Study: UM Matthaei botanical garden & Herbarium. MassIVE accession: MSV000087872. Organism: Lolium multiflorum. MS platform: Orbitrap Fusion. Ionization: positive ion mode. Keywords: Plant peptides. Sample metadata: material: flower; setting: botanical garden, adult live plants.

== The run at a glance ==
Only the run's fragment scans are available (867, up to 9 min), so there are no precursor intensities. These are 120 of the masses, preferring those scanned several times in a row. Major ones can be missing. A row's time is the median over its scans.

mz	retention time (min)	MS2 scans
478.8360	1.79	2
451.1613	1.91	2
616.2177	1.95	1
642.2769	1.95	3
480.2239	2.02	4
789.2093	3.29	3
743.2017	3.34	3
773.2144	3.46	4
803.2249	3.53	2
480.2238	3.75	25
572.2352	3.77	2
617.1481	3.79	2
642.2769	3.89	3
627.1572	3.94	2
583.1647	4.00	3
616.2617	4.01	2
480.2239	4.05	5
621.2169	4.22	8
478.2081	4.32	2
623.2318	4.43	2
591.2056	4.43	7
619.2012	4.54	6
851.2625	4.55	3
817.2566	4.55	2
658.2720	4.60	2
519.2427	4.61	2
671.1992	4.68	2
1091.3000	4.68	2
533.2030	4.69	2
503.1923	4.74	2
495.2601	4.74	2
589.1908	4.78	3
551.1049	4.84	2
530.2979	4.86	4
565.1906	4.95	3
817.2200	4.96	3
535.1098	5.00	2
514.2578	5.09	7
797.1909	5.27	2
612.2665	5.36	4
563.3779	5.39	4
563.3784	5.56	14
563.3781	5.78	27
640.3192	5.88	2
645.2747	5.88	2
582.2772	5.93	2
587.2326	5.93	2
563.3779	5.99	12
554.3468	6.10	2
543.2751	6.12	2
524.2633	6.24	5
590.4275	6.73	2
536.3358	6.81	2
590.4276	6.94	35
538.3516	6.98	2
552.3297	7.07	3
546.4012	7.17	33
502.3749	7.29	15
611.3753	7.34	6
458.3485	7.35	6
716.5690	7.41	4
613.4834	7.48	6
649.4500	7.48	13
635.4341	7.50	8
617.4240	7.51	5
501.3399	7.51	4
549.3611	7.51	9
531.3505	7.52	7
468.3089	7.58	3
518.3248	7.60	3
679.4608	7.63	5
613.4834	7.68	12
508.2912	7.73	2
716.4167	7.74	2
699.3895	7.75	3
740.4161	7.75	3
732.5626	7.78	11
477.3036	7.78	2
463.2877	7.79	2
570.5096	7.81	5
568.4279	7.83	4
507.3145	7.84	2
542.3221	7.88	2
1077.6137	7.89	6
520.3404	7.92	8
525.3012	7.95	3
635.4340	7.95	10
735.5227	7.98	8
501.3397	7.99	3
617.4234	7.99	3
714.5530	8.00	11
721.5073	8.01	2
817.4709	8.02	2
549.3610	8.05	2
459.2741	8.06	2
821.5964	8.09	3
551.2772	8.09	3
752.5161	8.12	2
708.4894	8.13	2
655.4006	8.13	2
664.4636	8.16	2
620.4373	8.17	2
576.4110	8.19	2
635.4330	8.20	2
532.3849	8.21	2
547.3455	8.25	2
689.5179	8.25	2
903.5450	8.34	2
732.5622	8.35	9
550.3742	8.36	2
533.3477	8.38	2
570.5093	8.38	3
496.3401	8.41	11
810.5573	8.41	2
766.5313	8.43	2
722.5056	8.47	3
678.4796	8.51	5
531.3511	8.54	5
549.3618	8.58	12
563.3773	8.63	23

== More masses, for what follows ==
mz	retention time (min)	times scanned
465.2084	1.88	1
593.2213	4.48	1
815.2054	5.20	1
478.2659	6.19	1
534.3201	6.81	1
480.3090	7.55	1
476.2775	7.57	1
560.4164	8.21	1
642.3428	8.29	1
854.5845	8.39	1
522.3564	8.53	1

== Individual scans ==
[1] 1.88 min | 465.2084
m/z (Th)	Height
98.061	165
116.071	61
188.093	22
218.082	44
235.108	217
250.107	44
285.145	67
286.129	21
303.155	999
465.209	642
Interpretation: [M+H]+ of C19H32N2O11; a weak lead is COC1=C(NC(CCC(N)=O)COC2OC(CO)C(O)C(O)C2O)CC(O)(CO)CC1=O or something close to it.
Candidates for C19H32N2O11 [M+H]+, with the chance of each:
COC1=C(NC(CCC(N)=O)COC2OC(CO)C(O)C(O)C2O)CC(O)(CO)CC1=O (38%)
COC1=C(NC(CCC(N)=O)COC2C(CO)OC(O)C(O)C2O)CC(O)(CO)CC1=O (18%)
COC1=C(NC(CO)CCC(N)=O)CC(CO)(OC2C(CO)OC(O)C(O)C2O)CC1=O (3%)
other (41%)
Assigned peaks:
98.061 C5H8NO+
116.071 C5H10NO2+
218.082 C12H12NO3+
235.108 C12H15N2O3+
303.155 C13H23N2O6+
465.209 C19H33N2O11+ (precursor)

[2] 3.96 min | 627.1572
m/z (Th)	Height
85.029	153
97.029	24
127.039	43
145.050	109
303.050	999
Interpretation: Level 2: Quercetin 3-O-sophoroside | C27H30O17 | [M+H]+ | O=c1c(OC2OC(CO)C(O)C(O)C2OC2OC(CO)C(O)C(O)C2O)c(-c2ccc(O)c(O)c2)oc2cc(O)cc(O)c12 The spectrum does not separate it from Quercetin 3-gentiobioside (O=c1c(OC2OC(COC3OC(CO)C(O)C(O)C3O)C(O)C(O)C2O)c(-c2ccc(O)c(O)c2)oc2cc(O)cc(O)c12).
Assigned peaks:
85.029 C4H5O2+
97.029 C5H5O2+
127.039 C6H7O3+
145.050 C6H9O4+
303.050 C15H11O7+

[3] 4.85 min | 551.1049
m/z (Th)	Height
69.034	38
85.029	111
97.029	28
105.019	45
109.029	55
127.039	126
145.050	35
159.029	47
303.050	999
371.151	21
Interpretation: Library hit: Quercetin 3-O-malonylglucoside; C24H22O15; [M+H]+; O=C(O)CC(=O)OCC1OC(Oc2c(-c3ccc(O)c(O)c3)oc3cc(O)cc(O)c3c2=O)C(O)C(O)C1O. Stereochemistry is not determined.
Assigned peaks:
69.034 C4H5O+
85.029 C4H5O2+
97.029 C5H5O2+
105.019 C3H5O4+
109.029 C6H5O2+
127.039 C6H7O3+
145.050 C6H9O4+
159.029 C6H7O5+
303.050 C15H11O7+

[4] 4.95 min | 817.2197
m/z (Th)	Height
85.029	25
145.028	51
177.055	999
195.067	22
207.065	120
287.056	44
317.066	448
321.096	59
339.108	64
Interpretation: [M+H]+ of C38H40O20; a weak lead is COc1cc(C=CC(=O)OCC2OC(OC3C(Oc4c(-c5ccc(O)c(OC)c5)oc5cc(O)cc(O)c5c4=O)OC(CO)C(O)C3O)C(O)C(O)C2O)ccc1O or something close to it. Class: Flavonoids.
Candidates for C38H40O20 [M+H]+, with the chance of each:
COc1cc(C=CC(=O)OCC2OC(OC3C(Oc4c(-c5ccc(O)c(OC)c5)oc5cc(O)cc(O)c5c4=O)OC(CO)C(O)C3O)C(O)C(O)C2O)ccc1O (17%)
COc1cc(C=CC(=O)OCC2OC(Oc3c(-c4ccc(O)c(OC)c4)oc4cc(O)cc(O)c4c3=O)C(OC3OC(CO)C(O)C(O)C3O)C(O)C2O)ccc1O (in silico) (3%)
COc1cc(C=CC(=O)OCC2OC(Oc3c(-c4ccc(O)c(OC)c4)oc4cc(OC5OC(CO)C(O)C(O)C5O)cc(O)c4c3=O)C(O)C(O)C2O)ccc1O (in silico) (3%)
other (77%)
Assigned peaks:
145.028 C9H5O2+
177.055 C10H9O3+
207.065 C11H11O4+
287.056 C15H11O6+
317.066 C16H13O7+
339.108 C16H19O8+

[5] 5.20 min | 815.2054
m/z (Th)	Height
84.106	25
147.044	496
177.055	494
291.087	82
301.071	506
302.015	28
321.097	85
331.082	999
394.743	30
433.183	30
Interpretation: [M+H]+ of C38H38O20; probably COc1cc(-c2cc(=O)c3c(O)cc(OC4OC(C(=O)O)C(O)C(O)C4OC4OC(COC(=O)C=Cc5ccc(O)cc5)C(O)C(O)C4O)cc3o2)cc(OC)c1O or a near isomer.
Assigned peaks:
147.044 C9H7O2+
177.055 C10H9O3+
291.087 C15H15O6+
301.071 C16H13O6+
321.097 C16H17O7+
331.082 C17H15O7+

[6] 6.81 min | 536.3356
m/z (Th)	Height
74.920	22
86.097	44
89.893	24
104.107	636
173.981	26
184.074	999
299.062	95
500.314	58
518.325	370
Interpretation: A weak lead: LPC 18:2;O, C26H50NO8P, [M+H]+.
Assigned peaks:
86.097 C5H12N+
104.107 C5H14NO+
184.074 C5H15NO4P+
500.314 C26H47NO6P+ (loss of 2 H2O)
518.325 C26H49NO7P+ (loss of H2O)

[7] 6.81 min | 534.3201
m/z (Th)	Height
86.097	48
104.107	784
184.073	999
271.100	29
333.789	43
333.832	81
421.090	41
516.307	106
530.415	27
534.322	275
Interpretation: Likely the lipid PC 18:2 (C26H48NO8P, [M+H]+).
Assigned peaks:
86.097 C5H12N+
104.107 C5H14NO+
184.073 C5H15NO4P+
534.322 C26H49NO8P+ (precursor)

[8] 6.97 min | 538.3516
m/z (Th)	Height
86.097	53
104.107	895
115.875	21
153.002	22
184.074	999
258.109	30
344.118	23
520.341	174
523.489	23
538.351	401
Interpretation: Lipid LPC 18:1;O (C26H52NO8P, [M+H]+); chains and positions are not fixed.
Assigned peaks:
86.097 C5H12N+
104.107 C5H14NO+
184.074 C5H15NO4P+
520.341 C26H51NO7P+ (loss of H2O)
538.351 C26H53NO8P+ (precursor)

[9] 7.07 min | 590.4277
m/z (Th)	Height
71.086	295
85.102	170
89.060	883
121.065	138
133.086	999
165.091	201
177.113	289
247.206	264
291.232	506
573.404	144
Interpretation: [M+NH4]+ of C31H56O9; a weak lead is CCCCCCCCCc1ccc(OCCOCCOCCOCCOCCOCCOCCOCCO)cc1 or something close to it.
Candidates for C31H56O9 [M+NH4]+, with the chance of each:
CCCCCCCCCc1ccc(OCCOCCOCCOCCOCCOCCOCCOCCO)cc1 (42%)
CCCCCCC(C)(C)c1ccc(OCCOCCOCCOCCOCCOCCOCCOCCO)cc1 (7%)
CCC(C)CCC(CC)c1ccc(OCCOCCOCCOCCOCCOCCOCCOCCO)cc1 (3%)
other (48%)
Assigned peaks:
71.086 C5H11+
85.102 C6H13+
121.065 C8H9O+
165.091 C10H13O2+
573.404 C31H57O9+ (loss of NH3)

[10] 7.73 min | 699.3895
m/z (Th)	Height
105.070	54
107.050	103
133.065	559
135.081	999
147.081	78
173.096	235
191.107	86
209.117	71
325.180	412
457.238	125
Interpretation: [M+H]+ of C43H54O8; a weak lead is CCCCOCC(O)COc1ccc(C(C)(C)c2ccc(OCC(O)COc3ccc(C(C)(C)c4ccc(OCC5CO5)cc4)cc3)cc2)cc1 or something close to it. Class: Benzene and substituted derivatives.
Candidates for C43H54O8 [M+H]+, with the chance of each:
CCCCOCC(O)COc1ccc(C(C)(C)c2ccc(OCC(O)COc3ccc(C(C)(C)c4ccc(OCC5CO5)cc4)cc3)cc2)cc1 (40%)
CC(C)COCC(O)COc1ccc(C(C)(C)c2ccc(OCC(O)COc3ccc(C(C)(C)c4ccc(OCC5CO5)cc4)cc3)cc2)cc1 (12%)
other (48%)
Assigned peaks:
105.070 C8H9+
107.050 C7H7O+
133.065 C9H9O+
135.081 C9H11O+
147.081 C10H11O+
173.096 C12H13O+
191.107 C12H15O2+
209.117 C12H17O3+
325.180 C21H25O3+
457.238 C30H33O4+

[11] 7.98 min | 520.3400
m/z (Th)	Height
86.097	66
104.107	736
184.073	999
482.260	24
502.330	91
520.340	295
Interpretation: [M+H]+ of LPC 18:2, C26H50NO7P (rule-based lipid annotation).
Assigned peaks:
86.097 C5H12N+
104.107 C5H14NO+
184.073 C5H15NO4P+
502.330 C26H49NO6P+ (loss of H2O)
520.340 C26H51NO7P+ (precursor)

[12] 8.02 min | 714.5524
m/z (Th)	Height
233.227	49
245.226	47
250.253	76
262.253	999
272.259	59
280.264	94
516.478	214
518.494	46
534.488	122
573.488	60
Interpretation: A weak lead: HexCer 34:2;O3, C40H75NO9, [M+H]+.
Assigned peaks:
233.227 C17H29+
250.253 C17H32N+
262.253 C18H32N+
272.259 C16H34NO2+
280.264 C18H34NO+
518.494 C34H64NO2+

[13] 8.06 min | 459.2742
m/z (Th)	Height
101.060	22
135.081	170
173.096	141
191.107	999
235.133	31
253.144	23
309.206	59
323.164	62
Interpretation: Likely CCCCOCCOCC(O)COc1ccc(C(C)(C)c2ccc(OCC3CO3)cc2)cc1 (C27H38O6, [M+H]+).
Candidates for C27H38O6 [M+H]+, with the chance of each:
CCCCOCCOCC(O)COc1ccc(C(C)(C)c2ccc(OCC3CO3)cc2)cc1 (70%)
other (30%)
Assigned peaks:
135.081 C9H11O+
173.096 C12H13O+
191.107 C12H15O2+ (piece *C(C)(C)c1ccc(OCC2CO2)cc1)

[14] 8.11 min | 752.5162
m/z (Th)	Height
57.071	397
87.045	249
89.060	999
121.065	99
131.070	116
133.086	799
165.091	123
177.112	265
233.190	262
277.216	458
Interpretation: Likely CC(C)(C)CC(C)(C)c1ccc(OCCOCCOCCOCCOCCOCCOCCOCCOCCOCCOCCOCCO)cc1 (C38H70O13, [M+NH4]+).
Candidates for C38H70O13 [M+NH4]+, with the chance of each:
CC(C)(C)CC(C)(C)c1ccc(OCCOCCOCCOCCOCCOCCOCCOCCOCCOCCOCCOCCO)cc1 (74%)
CCCCCCCCc1ccc(OCCOCCOCCOCCOCCOCCOCCOCCOCCOCCOCCOCCO)cc1 (4%)
other (22%)
Assigned peaks:
57.071 C4H9+ (piece *C(C)(C)C)
87.045 C4H7O2+
89.060 C4H9O2+ (piece *CCOCCO)
121.065 C8H9O+
131.070 C6H11O3+
133.086 C6H13O3+ (piece *CCOCCOCCO)
165.091 C10H13O2+
177.112 C8H17O4+ (piece *CCOCCOCCOCCO)
233.190 C16H25O+ (piece *CCOc1ccc(C(C)(C)CC(C)(C)C)cc1)
277.216 C18H29O2+ (piece *CCOCCOc1ccc(C(C)(C)CC(C)(C)C)cc1)

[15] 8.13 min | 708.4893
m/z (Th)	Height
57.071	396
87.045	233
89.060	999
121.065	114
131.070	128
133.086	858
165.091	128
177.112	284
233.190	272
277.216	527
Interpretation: [M+NH4]+ of C36H66O12; best candidate, uncertain: Octoxynol-11, CC(C)(C)CC(C)(C)c1ccc(OCCOCCOCCOCCOCCOCCOCCOCCOCCOCCOCCO)cc1.
Candidates for C36H66O12 [M+NH4]+, with the chance of each:
Octoxynol-11, CC(C)(C)CC(C)(C)c1ccc(OCCOCCOCCOCCOCCOCCOCCOCCOCCOCCOCCO)cc1 (64%)
CCCCCCCCc1ccc(OCCOCCOCCOCCOCCOCCOCCOCCOCCOCCOCCO)cc1 (3%)
other (33%)
Assigned peaks:
57.071 C4H9+
87.045 C4H7O2+
89.060 C4H9O2+
121.065 C8H9O+
131.070 C6H11O3+
133.086 C6H13O3+
165.091 C10H13O2+
177.112 C8H17O4+
233.190 C16H25O+

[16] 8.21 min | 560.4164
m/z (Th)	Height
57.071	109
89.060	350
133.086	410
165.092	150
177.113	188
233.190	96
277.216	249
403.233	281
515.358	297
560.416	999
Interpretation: [M+NH4]+ of C30H54O8; best candidate, uncertain: CCOCCOCCOCCOCCOCCOCCOCCOc1ccc(C(C)(C)CC(C)(C)C)cc1.
Candidates for C30H54O8 [M+NH4]+, with the chance of each:
CCOCCOCCOCCOCCOCCOCCOCCOc1ccc(C(C)(C)CC(C)(C)C)cc1 (55%)
other (45%)
Assigned peaks:
57.071 C4H9+
165.092 C10H13O2+
403.233 C20H35O8+
515.358 C28H51O8+ (loss of C2H7N)
560.416 C30H58NO8+ (precursor)

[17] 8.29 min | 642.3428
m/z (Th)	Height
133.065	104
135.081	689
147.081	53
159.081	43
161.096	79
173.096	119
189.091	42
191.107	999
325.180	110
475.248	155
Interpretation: Likely CC(C)(c1ccc(OCC(O)COc2ccc(C(C)(C)c3ccc(OCC4CO4)cc3)cc2)cc1)c1ccc(OCC2CO2)cc1 (C39H44O7, [M+NH4]+).
Candidates for C39H44O7 [M+NH4]+, with the chance of each:
CC(C)(c1ccc(OCC(O)COc2ccc(C(C)(C)c3ccc(OCC4CO4)cc3)cc2)cc1)c1ccc(OCC2CO2)cc1 (70%)
other (30%)
Assigned peaks:
133.065 C9H9O+
135.081 C9H11O+
147.081 C10H11O+
159.081 C11H11O+
161.096 C11H13O+
173.096 C12H13O+
189.091 C12H13O2+
191.107 C12H15O2+ (piece *C(C)(C)c1ccc(OCC2CO2)cc1)
325.180 C21H25O3+
475.248 C30H35O5+

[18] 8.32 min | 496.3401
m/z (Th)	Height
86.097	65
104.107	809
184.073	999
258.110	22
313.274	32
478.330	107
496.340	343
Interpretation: Fragments are those of a lysophosphatidylcholine. Mass fits LPC 16:0, C24H50NO7P, as [M+H]+.
Assigned peaks:
86.097 C5H12N+
104.107 C5H14NO+
184.073 C5H15NO4P+
478.330 C24H49NO6P+ (loss of H2O)
496.340 C24H51NO7P+ (precursor)

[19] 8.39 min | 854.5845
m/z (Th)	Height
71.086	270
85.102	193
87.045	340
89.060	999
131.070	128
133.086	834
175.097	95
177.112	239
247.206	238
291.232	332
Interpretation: [M+NH4]+ of C43H80O15; a weak lead is CCCCCCCCCc1ccc(OCCOCCOCCOCCOCCOCCOCCOCCOCCOCCOCCOCCOCCOCCO)cc1 or something close to it.
Candidates for C43H80O15 [M+NH4]+, with the chance of each:
CCCCCCCCCc1ccc(OCCOCCOCCOCCOCCOCCOCCOCCOCCOCCOCCOCCOCCOCCO)cc1 (33%)
CCC(C)CCC(CC)c1ccc(OCCOCCOCCOCCOCCOCCOCCOCCOCCOCCOCCOCCOCCOCCO)cc1 (6%)
CCCCCCC(C)(C)c1ccc(OCCOCCOCCOCCOCCOCCOCCOCCOCCOCCOCCOCCOCCOCCO)cc1 (4%)
other (57%)
Assigned peaks:
71.086 C5H11+
85.102 C6H13+
87.045 C4H7O2+
89.060 C4H9O2+
131.070 C6H11O3+
133.086 C6H13O3+
175.097 C8H15O4+
177.112 C8H17O4+
247.206 C17H27O+
291.232 C19H31O2+

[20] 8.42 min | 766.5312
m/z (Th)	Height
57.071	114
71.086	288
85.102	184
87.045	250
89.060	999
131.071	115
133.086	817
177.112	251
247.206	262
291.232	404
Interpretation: [M+NH4]+ of C39H72O13; a weak lead is CCCCCCCCCc1ccc(OCCOCCOCCOCCOCCOCCOCCOCCOCCOCCOCCOCCO)cc1 or something close to it.
Candidates for C39H72O13 [M+NH4]+, with the chance of each:
CCCCCCCCCc1ccc(OCCOCCOCCOCCOCCOCCOCCOCCOCCOCCOCCOCCO)cc1 (33%)
CCCCCCC(C)(C)c1ccc(OCCOCCOCCOCCOCCOCCOCCOCCOCCOCCOCCOCCO)cc1 (4%)
other (63%)
Assigned peaks:
57.071 C4H9+
71.086 C5H11+
85.102 C6H13+
87.045 C4H7O2+
89.060 C4H9O2+
131.071 C6H11O3+
133.086 C6H13O3+
177.112 C8H17O4+
247.206 C17H27O+
291.232 C19H31O2+

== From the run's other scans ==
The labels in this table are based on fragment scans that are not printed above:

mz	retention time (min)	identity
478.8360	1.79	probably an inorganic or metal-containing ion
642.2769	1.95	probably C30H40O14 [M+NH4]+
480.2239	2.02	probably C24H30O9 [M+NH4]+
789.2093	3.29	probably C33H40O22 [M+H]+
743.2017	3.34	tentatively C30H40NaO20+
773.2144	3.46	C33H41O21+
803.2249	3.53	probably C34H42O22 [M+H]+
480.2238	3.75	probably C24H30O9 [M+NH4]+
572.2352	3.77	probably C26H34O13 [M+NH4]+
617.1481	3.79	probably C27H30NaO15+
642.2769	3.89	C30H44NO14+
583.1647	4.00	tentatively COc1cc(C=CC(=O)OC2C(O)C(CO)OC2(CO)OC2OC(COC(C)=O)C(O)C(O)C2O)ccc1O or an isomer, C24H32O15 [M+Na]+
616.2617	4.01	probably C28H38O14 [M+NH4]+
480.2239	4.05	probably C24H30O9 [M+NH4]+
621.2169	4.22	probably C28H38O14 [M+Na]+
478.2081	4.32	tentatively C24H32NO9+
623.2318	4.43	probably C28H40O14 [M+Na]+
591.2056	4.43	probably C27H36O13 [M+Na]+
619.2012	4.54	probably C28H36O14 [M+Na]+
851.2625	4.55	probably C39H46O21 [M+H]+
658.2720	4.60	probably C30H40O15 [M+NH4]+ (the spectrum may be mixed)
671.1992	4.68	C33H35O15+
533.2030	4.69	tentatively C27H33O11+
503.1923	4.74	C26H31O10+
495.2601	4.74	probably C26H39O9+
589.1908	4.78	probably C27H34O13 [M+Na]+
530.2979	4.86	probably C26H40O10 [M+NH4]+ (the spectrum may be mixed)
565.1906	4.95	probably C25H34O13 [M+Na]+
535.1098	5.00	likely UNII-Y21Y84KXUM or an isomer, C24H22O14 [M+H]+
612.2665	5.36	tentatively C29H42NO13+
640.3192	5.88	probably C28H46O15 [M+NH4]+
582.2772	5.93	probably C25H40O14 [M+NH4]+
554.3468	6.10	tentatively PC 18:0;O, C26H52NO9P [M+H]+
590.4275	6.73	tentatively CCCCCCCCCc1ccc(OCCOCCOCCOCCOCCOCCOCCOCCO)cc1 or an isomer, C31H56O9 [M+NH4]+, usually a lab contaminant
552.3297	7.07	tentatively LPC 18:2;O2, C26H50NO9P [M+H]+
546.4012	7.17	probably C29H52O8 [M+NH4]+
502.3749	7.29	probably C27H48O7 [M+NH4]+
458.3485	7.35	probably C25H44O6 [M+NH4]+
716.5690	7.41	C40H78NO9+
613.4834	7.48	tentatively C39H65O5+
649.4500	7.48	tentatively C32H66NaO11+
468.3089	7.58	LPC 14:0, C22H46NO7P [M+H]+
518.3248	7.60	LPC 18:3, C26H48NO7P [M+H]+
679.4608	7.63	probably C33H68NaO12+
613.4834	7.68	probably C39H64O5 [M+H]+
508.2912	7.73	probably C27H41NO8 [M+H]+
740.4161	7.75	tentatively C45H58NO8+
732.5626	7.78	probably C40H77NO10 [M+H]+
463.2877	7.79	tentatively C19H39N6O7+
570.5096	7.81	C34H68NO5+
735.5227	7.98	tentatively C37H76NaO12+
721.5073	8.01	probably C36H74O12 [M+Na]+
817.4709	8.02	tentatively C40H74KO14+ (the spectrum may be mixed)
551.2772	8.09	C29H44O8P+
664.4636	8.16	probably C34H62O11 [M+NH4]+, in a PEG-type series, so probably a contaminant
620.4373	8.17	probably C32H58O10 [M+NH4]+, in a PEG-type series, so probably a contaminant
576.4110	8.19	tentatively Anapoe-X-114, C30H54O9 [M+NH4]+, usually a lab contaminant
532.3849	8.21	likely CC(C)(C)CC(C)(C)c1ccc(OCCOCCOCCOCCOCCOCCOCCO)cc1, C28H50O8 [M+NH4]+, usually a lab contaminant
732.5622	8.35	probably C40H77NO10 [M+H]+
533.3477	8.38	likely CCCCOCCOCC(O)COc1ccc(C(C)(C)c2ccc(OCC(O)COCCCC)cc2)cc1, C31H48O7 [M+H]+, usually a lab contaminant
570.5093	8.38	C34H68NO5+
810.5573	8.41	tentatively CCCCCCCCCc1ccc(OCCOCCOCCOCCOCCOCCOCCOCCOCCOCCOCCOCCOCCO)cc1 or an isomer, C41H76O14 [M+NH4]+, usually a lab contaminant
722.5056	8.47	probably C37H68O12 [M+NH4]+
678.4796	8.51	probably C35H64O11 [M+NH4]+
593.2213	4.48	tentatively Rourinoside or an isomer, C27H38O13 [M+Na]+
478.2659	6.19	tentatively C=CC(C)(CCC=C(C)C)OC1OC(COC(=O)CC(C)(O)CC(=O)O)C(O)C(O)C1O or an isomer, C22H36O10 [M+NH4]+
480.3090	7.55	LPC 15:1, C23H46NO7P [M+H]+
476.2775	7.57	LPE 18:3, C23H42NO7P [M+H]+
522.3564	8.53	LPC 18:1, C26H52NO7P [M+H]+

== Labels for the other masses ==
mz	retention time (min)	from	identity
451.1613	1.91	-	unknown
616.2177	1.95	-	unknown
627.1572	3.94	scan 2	putatively Quercetin 3-O-sophoroside or an isomer, C27H30O17 [M+H]+
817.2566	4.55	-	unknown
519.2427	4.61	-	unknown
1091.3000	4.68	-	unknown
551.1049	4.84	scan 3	putatively Quercetin 3-O-malonylglucoside or an isomer, C24H22O15 [M+H]+
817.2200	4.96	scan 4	tentatively COc1cc(C=CC(=O)OCC2OC(OC3C(Oc4c(-c5ccc(O)c(OC)c5)oc5cc(O)cc(O)c5c4=O)OC(CO)C(O)C3O)C(O)C(O)C2O)ccc1O or an isomer, C38H40O20 [M+H]+
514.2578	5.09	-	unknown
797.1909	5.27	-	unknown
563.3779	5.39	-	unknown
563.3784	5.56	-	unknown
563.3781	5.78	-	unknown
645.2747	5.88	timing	probably [M+Na]+ of the molecule that gives 640.3192 (C28H46O15)
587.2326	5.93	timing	probably [M+Na]+ of the molecule that gives 582.2772 (C25H40O14)
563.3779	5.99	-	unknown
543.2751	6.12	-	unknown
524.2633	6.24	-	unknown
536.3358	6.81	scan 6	tentatively LPC 18:2;O, C26H50NO8P [M+H]+
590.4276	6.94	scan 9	tentatively CCCCCCCCCc1ccc(OCCOCCOCCOCCOCCOCCOCCOCCO)cc1 or an isomer, C31H56O9 [M+NH4]+, usually a lab contaminant
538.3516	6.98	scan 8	LPC 18:1;O, C26H52NO8P [M+H]+
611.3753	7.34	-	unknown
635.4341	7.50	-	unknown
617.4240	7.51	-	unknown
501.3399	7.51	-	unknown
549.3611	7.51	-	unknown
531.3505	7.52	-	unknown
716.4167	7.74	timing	probably [M+NH4]+ of the molecule that gives 699.3895 (C43H54O8)
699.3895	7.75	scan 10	tentatively CCCCOCC(O)COc1ccc(C(C)(C)c2ccc(OCC(O)COc3ccc(C(C)(C)c4ccc(OCC5CO5)cc4)cc3)cc2)cc1 or an isomer, C43H54O8 [M+H]+
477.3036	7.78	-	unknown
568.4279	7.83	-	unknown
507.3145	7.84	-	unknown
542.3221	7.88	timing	probably [M+Na]+ of the molecule that gives 520.3404 (LPC 18:2)
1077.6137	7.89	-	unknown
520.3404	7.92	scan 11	LPC 18:2, C26H50NO7P [M+H]+
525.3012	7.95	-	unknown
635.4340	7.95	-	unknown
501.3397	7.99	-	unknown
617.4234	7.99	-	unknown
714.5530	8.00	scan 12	tentatively HexCer 34:2;O3, C40H75NO9 [M+H]+
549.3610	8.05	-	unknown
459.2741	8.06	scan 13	likely CCCCOCCOCC(O)COc1ccc(C(C)(C)c2ccc(OCC3CO3)cc2)cc1, C27H38O6 [M+H]+, usually a lab contaminant
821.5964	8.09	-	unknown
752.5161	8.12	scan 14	likely CC(C)(C)CC(C)(C)c1ccc(OCCOCCOCCOCCOCCOCCOCCOCCOCCOCCOCCOCCO)cc1, C38H70O13 [M+NH4]+, usually a lab contaminant
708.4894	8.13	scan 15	tentatively Octoxynol-11, C36H66O12 [M+NH4]+, usually a lab contaminant
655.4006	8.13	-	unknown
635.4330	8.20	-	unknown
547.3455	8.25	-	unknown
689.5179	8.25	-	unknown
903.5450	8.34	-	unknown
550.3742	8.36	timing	probably [M+NH4]+ of the molecule that gives 533.3477 (C31H48O7), usually a lab contaminant
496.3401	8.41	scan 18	LPC 16:0, C24H50NO7P [M+H]+
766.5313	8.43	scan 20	tentatively CCCCCCCCCc1ccc(OCCOCCOCCOCCOCCOCCOCCOCCOCCOCCOCCOCCO)cc1 or an isomer, C39H72O13 [M+NH4]+, usually a lab contaminant
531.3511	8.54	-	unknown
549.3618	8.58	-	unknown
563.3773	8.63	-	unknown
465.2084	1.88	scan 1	tentatively COC1=C(NC(CCC(N)=O)COC2OC(CO)C(O)C(O)C2O)CC(O)(CO)CC1=O or an isomer, C19H32N2O11 [M+H]+
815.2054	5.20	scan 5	likely COc1cc(-c2cc(=O)c3c(O)cc(OC4OC(C(=O)O)C(O)C(O)C4OC4OC(COC(=O)C=Cc5ccc(O)cc5)C(O)C(O)C4O)cc3o2)cc(OC)c1O or an isomer, C38H38O20 [M+H]+
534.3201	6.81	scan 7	likely PC 18:2, C26H48NO8P [M+H]+
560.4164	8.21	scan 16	tentatively CCOCCOCCOCCOCCOCCOCCOCCOc1ccc(C(C)(C)CC(C)(C)C)cc1, C30H54O8 [M+NH4]+, usually a lab contaminant
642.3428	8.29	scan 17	likely CC(C)(c1ccc(OCC(O)COc2ccc(C(C)(C)c3ccc(OCC4CO4)cc3)cc2)cc1)c1ccc(OCC2CO2)cc1, C39H44O7 [M+NH4]+, usually a lab contaminant
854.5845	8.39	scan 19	tentatively CCCCCCCCCc1ccc(OCCOCCOCCOCCOCCOCCOCCOCCOCCOCCOCCOCCOCCOCCO)cc1 or an isomer, C43H80O15 [M+NH4]+, usually a lab contaminant

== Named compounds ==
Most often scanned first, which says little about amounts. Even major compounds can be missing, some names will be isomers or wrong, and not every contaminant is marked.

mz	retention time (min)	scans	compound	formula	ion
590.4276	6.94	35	tentatively CCCCCCCCCc1ccc(OCCOCCOCCOCCOCCOCCOCCOCCO)cc1 or an isomer, usually a lab contaminant	C31H56O9	[M+NH4]+
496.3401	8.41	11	LPC 16:0	C24H50NO7P	[M+H]+
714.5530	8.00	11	tentatively HexCer 34:2;O3	C40H75NO9	[M+H]+
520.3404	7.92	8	LPC 18:2	C26H50NO7P	[M+H]+
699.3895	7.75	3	tentatively CCCCOCC(O)COc1ccc(C(C)(C)c2ccc(OCC(O)COc3ccc(C(C)(C)c4ccc(OCC5CO5)cc4)cc3)cc2)cc1 or an isomer	C43H54O8	[M+H]+
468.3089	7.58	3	LPC 14:0	C22H46NO7P	[M+H]+
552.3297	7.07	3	tentatively LPC 18:2;O2	C26H50NO9P	[M+H]+
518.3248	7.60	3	LPC 18:3	C26H48NO7P	[M+H]+
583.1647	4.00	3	tentatively COc1cc(C=CC(=O)OC2C(O)C(CO)OC2(CO)OC2OC(COC(C)=O)C(O)C(O)C2O)ccc1O or an isomer	C24H32O15	[M+Na]+
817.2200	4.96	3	tentatively COc1cc(C=CC(=O)OCC2OC(OC3C(Oc4c(-c5ccc(O)c(OC)c5)oc5cc(O)cc(O)c5c4=O)OC(CO)C(O)C3O)C(O)C(O)C2O)ccc1O or an isomer	C38H40O20	[M+H]+
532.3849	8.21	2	likely CC(C)(C)CC(C)(C)c1ccc(OCCOCCOCCOCCOCCOCCOCCO)cc1, usually a lab contaminant	C28H50O8	[M+NH4]+
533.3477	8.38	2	likely CCCCOCCOCC(O)COc1ccc(C(C)(C)c2ccc(OCC(O)COCCCC)cc2)cc1, usually a lab contaminant	C31H48O7	[M+H]+
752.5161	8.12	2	likely CC(C)(C)CC(C)(C)c1ccc(OCCOCCOCCOCCOCCOCCOCCOCCOCCOCCOCCOCCO)cc1, usually a lab contaminant	C38H70O13	[M+NH4]+
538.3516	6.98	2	LPC 18:1;O	C26H52NO8P	[M+H]+
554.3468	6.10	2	tentatively PC 18:0;O	C26H52NO9P	[M+H]+
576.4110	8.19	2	tentatively Anapoe-X-114, usually a lab contaminant	C30H54O9	[M+NH4]+
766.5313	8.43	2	tentatively CCCCCCCCCc1ccc(OCCOCCOCCOCCOCCOCCOCCOCCOCCOCCOCCOCCO)cc1 or an isomer, usually a lab contaminant	C39H72O13	[M+NH4]+
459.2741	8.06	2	likely CCCCOCCOCC(O)COc1ccc(C(C)(C)c2ccc(OCC3CO3)cc2)cc1, usually a lab contaminant	C27H38O6	[M+H]+
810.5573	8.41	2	tentatively CCCCCCCCCc1ccc(OCCOCCOCCOCCOCCOCCOCCOCCOCCOCCOCCOCCOCCO)cc1 or an isomer, usually a lab contaminant	C41H76O14	[M+NH4]+
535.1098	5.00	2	likely UNII-Y21Y84KXUM or an isomer	C24H22O14	[M+H]+
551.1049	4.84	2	putatively Quercetin 3-O-malonylglucoside or an isomer	C24H22O15	[M+H]+
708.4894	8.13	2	tentatively Octoxynol-11, usually a lab contaminant	C36H66O12	[M+NH4]+
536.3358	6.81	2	tentatively LPC 18:2;O	C26H50NO8P	[M+H]+
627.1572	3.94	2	putatively Quercetin 3-O-sophoroside or an isomer	C27H30O17	[M+H]+
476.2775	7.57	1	LPE 18:3	C23H42NO7P	[M+H]+
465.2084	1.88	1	tentatively COC1=C(NC(CCC(N)=O)COC2OC(CO)C(O)C(O)C2O)CC(O)(CO)CC1=O or an isomer	C19H32N2O11	[M+H]+
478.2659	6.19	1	tentatively C=CC(C)(CCC=C(C)C)OC1OC(COC(=O)CC(C)(O)CC(=O)O)C(O)C(O)C1O or an isomer	C22H36O10	[M+NH4]+
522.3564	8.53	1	LPC 18:1	C26H52NO7P	[M+H]+
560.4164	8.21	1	tentatively CCOCCOCCOCCOCCOCCOCCOCCOc1ccc(C(C)(C)CC(C)(C)C)cc1, usually a lab contaminant	C30H54O8	[M+NH4]+
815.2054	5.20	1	likely COc1cc(-c2cc(=O)c3c(O)cc(OC4OC(C(=O)O)C(O)C(O)C4OC4OC(COC(=O)C=Cc5ccc(O)cc5)C(O)C(O)C4O)cc3o2)cc(OC)c1O or an isomer	C38H38O20	[M+H]+
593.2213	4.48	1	tentatively Rourinoside or an isomer	C27H38O13	[M+Na]+
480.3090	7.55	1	LPC 15:1	C23H46NO7P	[M+H]+
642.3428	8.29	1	likely CC(C)(c1ccc(OCC(O)COc2ccc(C(C)(C)c3ccc(OCC4CO4)cc3)cc2)cc1)c1ccc(OCC2CO2)cc1, usually a lab contaminant	C39H44O7	[M+NH4]+
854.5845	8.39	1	tentatively CCCCCCCCCc1ccc(OCCOCCOCCOCCOCCOCCOCCOCCOCCOCCOCCOCCOCCOCCO)cc1 or an isomer, usually a lab contaminant	C43H80O15	[M+NH4]+
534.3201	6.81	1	likely PC 18:2	C26H48NO8P	[M+H]+